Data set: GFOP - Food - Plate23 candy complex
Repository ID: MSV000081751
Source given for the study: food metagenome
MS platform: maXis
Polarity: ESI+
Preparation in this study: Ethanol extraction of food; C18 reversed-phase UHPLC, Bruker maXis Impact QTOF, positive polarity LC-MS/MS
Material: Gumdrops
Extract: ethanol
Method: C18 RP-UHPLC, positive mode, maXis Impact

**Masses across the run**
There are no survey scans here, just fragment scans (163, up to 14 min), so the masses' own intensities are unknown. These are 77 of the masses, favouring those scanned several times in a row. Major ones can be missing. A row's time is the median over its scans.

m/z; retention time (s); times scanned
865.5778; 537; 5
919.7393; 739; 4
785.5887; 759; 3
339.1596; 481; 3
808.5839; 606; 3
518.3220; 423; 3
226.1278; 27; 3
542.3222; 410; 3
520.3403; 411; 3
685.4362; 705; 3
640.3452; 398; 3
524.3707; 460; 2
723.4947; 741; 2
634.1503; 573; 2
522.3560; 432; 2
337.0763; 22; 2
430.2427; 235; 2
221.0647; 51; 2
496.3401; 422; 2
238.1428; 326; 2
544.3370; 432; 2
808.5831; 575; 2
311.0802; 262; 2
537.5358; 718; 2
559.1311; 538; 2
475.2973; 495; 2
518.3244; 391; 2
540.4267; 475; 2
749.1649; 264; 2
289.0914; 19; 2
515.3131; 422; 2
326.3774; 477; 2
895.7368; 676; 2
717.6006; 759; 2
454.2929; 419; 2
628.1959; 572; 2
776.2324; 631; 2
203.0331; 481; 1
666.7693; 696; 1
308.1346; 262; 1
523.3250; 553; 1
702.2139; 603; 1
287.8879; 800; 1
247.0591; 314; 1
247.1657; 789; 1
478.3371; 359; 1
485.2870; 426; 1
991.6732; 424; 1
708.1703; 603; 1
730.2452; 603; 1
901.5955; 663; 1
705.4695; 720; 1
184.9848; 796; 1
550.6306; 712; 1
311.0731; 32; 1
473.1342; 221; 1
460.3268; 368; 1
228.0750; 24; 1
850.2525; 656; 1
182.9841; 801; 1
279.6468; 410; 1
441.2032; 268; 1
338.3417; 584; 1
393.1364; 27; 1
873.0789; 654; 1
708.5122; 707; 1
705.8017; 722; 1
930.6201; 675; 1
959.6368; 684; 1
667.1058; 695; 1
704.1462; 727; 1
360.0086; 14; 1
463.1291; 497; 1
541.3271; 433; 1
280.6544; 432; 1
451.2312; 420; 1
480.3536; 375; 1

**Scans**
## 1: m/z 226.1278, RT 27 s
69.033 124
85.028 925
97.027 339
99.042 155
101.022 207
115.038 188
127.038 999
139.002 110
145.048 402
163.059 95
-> C8H20NO6+; most likely C8H16O6 as [M+NH4]+. No structure assigned. (p = 0.99). Likely class: Organooxygen compounds.
Candidates for C8H16O6 [M+NH4]+, with the chance of each:
- Eleutheroside C, CCOC1OC(CO)C(O)C(O)C1O 0.45
- Ethyl beta-d-galactofuranoside, CCOC1OC(C(O)CO)C(O)C1O 0.13
- not listed 0.42
Peaks:
- m/z 69.033 C4H5O+
- m/z 85.028 C4H5O2+
- m/z 97.027 C5H5O2+
- m/z 99.042 C5H7O2+
- m/z 101.022 C4H5O3+
- m/z 115.038 C5H7O3+
- m/z 127.038 C6H7O3+
- m/z 145.048 C6H9O4+
- m/z 163.059 C6H11O5+

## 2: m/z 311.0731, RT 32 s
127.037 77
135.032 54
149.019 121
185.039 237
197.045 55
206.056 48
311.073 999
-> C12H16NaO8+; most likely C12H16O8 as [M+Na]+. No structure assigned.

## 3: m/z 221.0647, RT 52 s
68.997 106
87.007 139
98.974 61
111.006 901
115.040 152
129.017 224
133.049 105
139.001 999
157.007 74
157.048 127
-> C8H13O7+; most likely C8H12O7 as [M+H]+. No structure assigned. (p = 1.00). Likely class: Carboxylic acids and derivatives.
Candidates for C8H12O7 [M+H]+, with the chance of each:
- 2-(2-ethoxy-2-oxoethyl)-2-hydroxybutanedioic acid, CCOC(=O)CC(O)(CC(=O)O)C(=O)O 0.40
- Citronensauredimethylester, COC(=O)CC(O)(CC(=O)OC)C(=O)O 0.04
- 3-ethoxycarbonyl-3-hydroxypentanedioic acid, CCOC(=O)C(O)(CC(=O)O)CC(=O)O 0.03
- not listed 0.53
Peaks:
- m/z 68.997 C3HO2+
- m/z 87.007 C3H3O3+
- m/z 111.006 C5H3O3+
- m/z 129.017 C5H5O4+ (C3H8O3 lost)
- m/z 133.049 C5H9O4+ (C3H4O3 lost)
- m/z 157.048 C7H9O4+ (CH2O2 + H2O lost)

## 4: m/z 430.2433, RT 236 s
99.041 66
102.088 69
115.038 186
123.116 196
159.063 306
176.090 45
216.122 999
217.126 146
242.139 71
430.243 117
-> [M+H]+ of C21H35NO8, probably COC(=O)CCC(=O)OCCN1C(C)(C)CC(OC(=O)CCC(=O)OC)CC1(C)C. (p = 0.78). Likely class: Carboxylic acids and derivatives.
Candidates for C21H35NO8 [M+H]+, with the chance of each:
- COC(=O)CCC(=O)OCCN1C(C)(C)CC(OC(=O)CCC(=O)OC)CC1(C)C 0.78
- not listed 0.22
Peaks:
- m/z 115.038 C5H7O3+ (piece *C(=O)CCC(=O)OC)
- m/z 123.116 C9H15+
- m/z 159.063 C7H11O4+ (piece *CCOC(=O)CCC(=O)OC)
- m/z 176.090 C7H14NO4+
- m/z 216.122 C10H18NO4+
- m/z 430.243 C21H36NO8+ (precursor)

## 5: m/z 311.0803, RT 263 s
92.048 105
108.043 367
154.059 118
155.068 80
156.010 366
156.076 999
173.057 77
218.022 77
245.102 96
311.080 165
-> [M+H]+ of C12H14N4O4S, probably Sulfadimethoxine, COc1cc(NS(=O)(=O)c2ccc(N)cc2)nc(OC)n1. (p = 0.79). Likely class: Benzene and substituted derivatives.
Candidates for C12H14N4O4S [M+H]+, with the chance of each:
- Sulfadimethoxine, COc1cc(NS(=O)(=O)c2ccc(N)cc2)nc(OC)n1 0.79
- sulphamoprine, COc1cc(OC)nc(NS(=O)(=O)c2ccc(N)cc2)n1 0.09
- Sulfadoxine, COc1ncnc(NS(=O)(=O)c2ccc(N)cc2)c1OC 0.05
- not listed 0.07
Peaks:
- m/z 92.048 C6H6N+ (piece *c1ccc(N)cc1)
- m/z 108.043 C6H6NO+
- m/z 154.059 C6H8N3O2+ (piece *Nc1cc(OC)nc(OC)n1)
- m/z 156.010 C6H6NO2S+ (piece *S(=O)(=O)c1ccc(N)cc1)
- m/z 156.076 C6H10N3O2+ (piece *Nc1cc(OC)nc(OC)n1)
- m/z 218.022 C6H8N3O4S+ (piece *S(=O)(=O)Nc1cc(OC)nc(OC)n1)
- m/z 245.102 C12H13N4O2+ (H2O2S lost)
- m/z 311.080 C12H15N4O4S+ (precursor)

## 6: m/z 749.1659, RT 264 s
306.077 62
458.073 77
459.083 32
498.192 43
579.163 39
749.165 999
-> C37H36N2O9S3, [M+H]+: Acid Blue 9 or an isomer (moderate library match). CCN(Cc1cccc(S(=O)(=O)O)c1)c1ccc(C(=C2C=CC(=[N+](CC)Cc3cccc(S(=O)(=O)O)c3)C=C2)c2ccccc2S(=O)(=O)[O-])cc1. Class: Benzene and substituted derivatives.
Peaks:
- m/z 458.073 C19H24NO6S3+
- m/z 749.165 C37H37N2O9S3+ (precursor)

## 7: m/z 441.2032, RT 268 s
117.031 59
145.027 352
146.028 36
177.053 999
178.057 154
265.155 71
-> C24H28N2O6, [M+H]+: Diferuloyl putrescine or an isomer (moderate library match). COc1cc(C=CC(=O)NCCCCNC(=O)C=Cc2ccc(O)c(OC)c2)ccc1O. (Benzenoids / Phenols).
Peaks:
- m/z 145.027 C9H5O2+
- m/z 177.053 C10H9O3+
- m/z 265.155 C19H21O+

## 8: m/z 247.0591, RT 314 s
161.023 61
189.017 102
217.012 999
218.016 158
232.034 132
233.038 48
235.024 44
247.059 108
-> Level 2: Isopimpinellin | C13H10O5 | [M+H]+ | COc1c2ccoc2c(OC)c2oc(=O)ccc12. (Coumarins and derivatives).
Peaks:
- m/z 161.023 C9H5O3+ (C4H6O2 lost)
- m/z 232.034 C12H8O5+•
- m/z 247.059 C13H11O5+ (precursor)

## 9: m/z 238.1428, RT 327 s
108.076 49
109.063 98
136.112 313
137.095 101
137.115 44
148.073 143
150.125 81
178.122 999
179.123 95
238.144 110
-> C13H20NO3+; most likely C13H19NO3 as [M+H]+. No structure assigned. (p = 0.86).
Peaks:
- m/z 109.063 C7H9O+
- m/z 137.095 C9H13O+
- m/z 178.122 C11H16NO+ (C2H4O2 lost)
- m/z 238.144 C13H20NO3+ (precursor)

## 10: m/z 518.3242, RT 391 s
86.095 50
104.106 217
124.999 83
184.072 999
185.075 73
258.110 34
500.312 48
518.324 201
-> Fragments are those of a lysophosphatidylcholine. Mass fits LPC 18:3, C26H48NO7P, as [M+H]+.
Peaks:
- m/z 86.095 C5H12N+
- m/z 104.106 C5H14NO+
- m/z 124.999 C2H6O4P+
- m/z 184.072 C5H15NO4P+
- m/z 500.312 C26H47NO6P+ (H2O lost)
- m/z 518.324 C26H49NO7P+ (precursor)

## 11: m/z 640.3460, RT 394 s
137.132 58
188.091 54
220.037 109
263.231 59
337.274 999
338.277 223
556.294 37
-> C29H55NO12P+; most likely C29H54NO12P as [M+H]+. No structure assigned. (p = 0.99). Likely class: Glycerophospholipids.
Candidates for C29H54NO12P [M+H]+, with the chance of each:
- CCCCCC=CCC=CCCCCCCCC(=O)OC(CO)COP(=O)(O)OCCNCC1(O)OCC(O)C(O)C1O 0.19
- CCCCCC=CCC=CCCCCCCCC(=O)OCC(O)COP(=O)(O)OCCNCC1(O)OCC(O)C(O)C1O 0.18
- not listed 0.63
Peaks:
- m/z 137.132 C10H17+
- m/z 188.091 C8H14NO4+
- m/z 337.274 C24H35N+•

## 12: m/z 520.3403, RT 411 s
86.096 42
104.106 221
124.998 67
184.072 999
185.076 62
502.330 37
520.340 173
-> lysophosphatidylcholine; LPC 18:2; C26H50NO7P; [M+H]+. Double-bond position and branching are not determined.
Peaks:
- m/z 86.096 C5H12N+
- m/z 104.106 C5H14NO+
- m/z 124.998 C2H6O4P+
- m/z 184.072 C5H15NO4P+
- m/z 520.340 C26H51NO7P+ (precursor)

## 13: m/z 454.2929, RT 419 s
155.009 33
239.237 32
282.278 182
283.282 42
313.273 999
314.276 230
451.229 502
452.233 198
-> LPE 16:0, C21H44NO7P, [M+H]+; lysophosphatidylethanolamine by its class-specific fragments.
Peaks:
- m/z 282.278 C18H36NO+

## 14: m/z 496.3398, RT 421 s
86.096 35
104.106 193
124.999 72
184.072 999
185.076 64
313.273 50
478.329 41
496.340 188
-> lysophosphatidylcholine; LPC 16:0; C24H50NO7P; [M+H]+.
Peaks:
- m/z 104.106 C5H14NO+
- m/z 124.999 C2H6O4P+
- m/z 184.072 C5H15NO4P+
- m/z 496.340 C24H51NO7P+ (precursor)

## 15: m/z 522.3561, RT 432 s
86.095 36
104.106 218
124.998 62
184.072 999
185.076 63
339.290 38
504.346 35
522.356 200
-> Lipid: LPC 18:1 (C26H52NO7P, [M+H]+).
Peaks:
- m/z 104.106 C5H14NO+
- m/z 124.998 C2H6O4P+
- m/z 184.072 C5H15NO4P+
- m/z 522.356 C26H53NO7P+ (precursor)

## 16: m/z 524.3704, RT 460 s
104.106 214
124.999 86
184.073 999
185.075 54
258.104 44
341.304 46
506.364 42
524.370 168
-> LPC 18:0, C26H54NO7P, [M+H]+; lysophosphatidylcholine by its class-specific fragments.
Peaks:
- m/z 104.106 C5H14NO+
- m/z 124.999 C2H6O4P+
- m/z 184.073 C5H15NO4P+
- m/z 524.370 C26H55NO7P+ (precursor)

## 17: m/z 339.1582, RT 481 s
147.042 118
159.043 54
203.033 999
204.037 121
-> [M+H]+ of C21H22O4, probably Bergamottin, CC(C)=CCCC(C)=CCOc1c2ccoc2cc2oc(=O)ccc12. (p = 0.72).
Candidates for C21H22O4 [M+H]+, with the chance of each:
- Bergamottin, CC(C)=CCCC(C)=CCOc1c2ccoc2cc2oc(=O)ccc12 0.72
- not listed 0.28
Peaks:
- m/z 147.042 C9H7O2+
- m/z 159.043 C10H7O2+
- m/z 203.033 C11H7O4+ (piece *Oc1c2ccoc2cc2oc(=O)ccc12)

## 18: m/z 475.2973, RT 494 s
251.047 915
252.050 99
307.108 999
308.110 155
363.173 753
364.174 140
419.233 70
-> C28H44O4P+; most likely C28H43O4P as [M+H]+. No structure assigned.

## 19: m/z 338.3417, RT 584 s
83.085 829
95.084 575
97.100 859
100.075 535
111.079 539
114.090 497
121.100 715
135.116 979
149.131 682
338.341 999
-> C22H44NO+; most likely C22H43NO as [M+H]+. No structure assigned. (p = 0.96). Likely class: Fatty Acyls.
Peaks:
- m/z 83.085 C6H11+
- m/z 95.084 C7H11+
- m/z 97.100 C7H13+
- m/z 100.075 C5H10NO+
- m/z 111.079 C7H11O+
- m/z 114.090 C6H12NO+
- m/z 121.100 C9H13+
- m/z 135.116 C10H15+
- m/z 149.131 C11H17+
- m/z 338.341 C22H44NO+ (precursor)

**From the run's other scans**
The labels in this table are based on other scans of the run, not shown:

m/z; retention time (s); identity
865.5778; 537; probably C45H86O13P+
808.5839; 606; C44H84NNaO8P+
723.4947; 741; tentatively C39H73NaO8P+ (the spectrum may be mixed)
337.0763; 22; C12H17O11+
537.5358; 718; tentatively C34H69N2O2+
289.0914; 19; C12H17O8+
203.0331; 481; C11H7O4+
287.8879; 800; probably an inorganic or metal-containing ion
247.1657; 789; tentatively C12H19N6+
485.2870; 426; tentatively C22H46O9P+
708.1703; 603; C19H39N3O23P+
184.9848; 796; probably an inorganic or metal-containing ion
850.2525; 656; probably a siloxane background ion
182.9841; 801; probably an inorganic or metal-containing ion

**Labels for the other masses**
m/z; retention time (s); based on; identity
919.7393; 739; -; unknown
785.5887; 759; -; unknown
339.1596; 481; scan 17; likely Bergamottin, C21H22O4 [M+H]+
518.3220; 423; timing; probably [M+Na]+ of the molecule that gives 496.3401 (LPC 16:0)
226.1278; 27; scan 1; probably C8H16O6 [M+NH4]+
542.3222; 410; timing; probably [M+Na]+ of the molecule that gives 520.3403 (LPC 18:2)
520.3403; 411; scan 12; LPC 18:2, C26H50NO7P [M+H]+
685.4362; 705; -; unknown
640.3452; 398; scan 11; probably C29H54NO12P [M+H]+
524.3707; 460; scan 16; LPC 18:0, C26H54NO7P [M+H]+
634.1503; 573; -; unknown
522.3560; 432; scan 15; LPC 18:1, C26H52NO7P [M+H]+
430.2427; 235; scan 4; likely COC(=O)CCC(=O)OCCN1C(C)(C)CC(OC(=O)CCC(=O)OC)CC1(C)C, C21H35NO8 [M+H]+, usually a lab contaminant
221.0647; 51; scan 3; probably C8H12O7 [M+H]+
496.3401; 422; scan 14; LPC 16:0, C24H50NO7P [M+H]+
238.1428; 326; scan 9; probably C13H19NO3 [M+H]+
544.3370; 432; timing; probably [M+Na]+ of the molecule that gives 522.3560 (LPC 18:1)
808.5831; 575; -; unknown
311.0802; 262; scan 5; likely Sulfadimethoxine, C12H14N4O4S [M+H]+, often an added standard
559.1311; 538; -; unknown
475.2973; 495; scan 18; probably C28H43O4P [M+H]+
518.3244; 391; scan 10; LPC 18:3, C26H48NO7P [M+H]+
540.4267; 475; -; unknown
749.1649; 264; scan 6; tentatively Acid Blue 9 or an isomer, C37H36N2O9S3 [M+H]+, usually a lab contaminant
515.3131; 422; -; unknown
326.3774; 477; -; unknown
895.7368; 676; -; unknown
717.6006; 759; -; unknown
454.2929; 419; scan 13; LPE 16:0, C21H44NO7P [M+H]+
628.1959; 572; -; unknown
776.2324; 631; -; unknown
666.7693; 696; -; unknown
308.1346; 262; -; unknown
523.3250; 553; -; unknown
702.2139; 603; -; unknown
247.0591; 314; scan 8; putatively Isopimpinellin, C13H10O5 [M+H]+
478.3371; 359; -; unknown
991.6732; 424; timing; probably [2M+H]+ of the molecule that gives 496.3401 (LPC 16:0)
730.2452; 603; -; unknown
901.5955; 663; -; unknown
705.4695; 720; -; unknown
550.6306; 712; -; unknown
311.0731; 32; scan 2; probably C12H16O8 [M+Na]+
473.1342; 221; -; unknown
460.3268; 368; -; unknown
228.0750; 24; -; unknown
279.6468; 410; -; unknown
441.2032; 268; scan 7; tentatively Diferuloyl putrescine or an isomer, C24H28N2O6 [M+H]+
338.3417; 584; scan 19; probably C22H43NO [M+H]+
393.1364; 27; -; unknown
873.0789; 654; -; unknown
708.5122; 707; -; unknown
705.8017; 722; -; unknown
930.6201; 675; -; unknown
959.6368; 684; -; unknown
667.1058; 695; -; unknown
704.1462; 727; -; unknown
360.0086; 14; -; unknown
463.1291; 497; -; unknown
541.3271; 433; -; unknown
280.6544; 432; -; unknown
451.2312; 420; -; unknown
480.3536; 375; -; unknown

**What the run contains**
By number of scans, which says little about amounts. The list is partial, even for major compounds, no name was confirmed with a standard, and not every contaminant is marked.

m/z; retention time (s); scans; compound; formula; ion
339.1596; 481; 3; likely Bergamottin; C21H22O4; [M+H]+
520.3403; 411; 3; LPC 18:2; C26H50NO7P; [M+H]+
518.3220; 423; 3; LPC 16:0; C24H50NO7P; probably [M+Na]+
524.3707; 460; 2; LPC 18:0; C26H54NO7P; [M+H]+
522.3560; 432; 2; LPC 18:1; C26H52NO7P; [M+H]+
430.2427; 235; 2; likely COC(=O)CCC(=O)OCCN1C(C)(C)CC(OC(=O)CCC(=O)OC)CC1(C)C, usually a lab contaminant; C21H35NO8; [M+H]+
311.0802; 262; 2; likely Sulfadimethoxine, often an added standard; C12H14N4O4S; [M+H]+
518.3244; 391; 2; LPC 18:3; C26H48NO7P; [M+H]+
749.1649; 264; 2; tentatively Acid Blue 9 or an isomer, usually a lab contaminant; C37H36N2O9S3; [M+H]+
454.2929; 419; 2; LPE 16:0; C21H44NO7P; [M+H]+
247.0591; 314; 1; putatively Isopimpinellin; C13H10O5; [M+H]+
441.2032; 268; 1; tentatively Diferuloyl putrescine or an isomer; C24H28N2O6; [M+H]+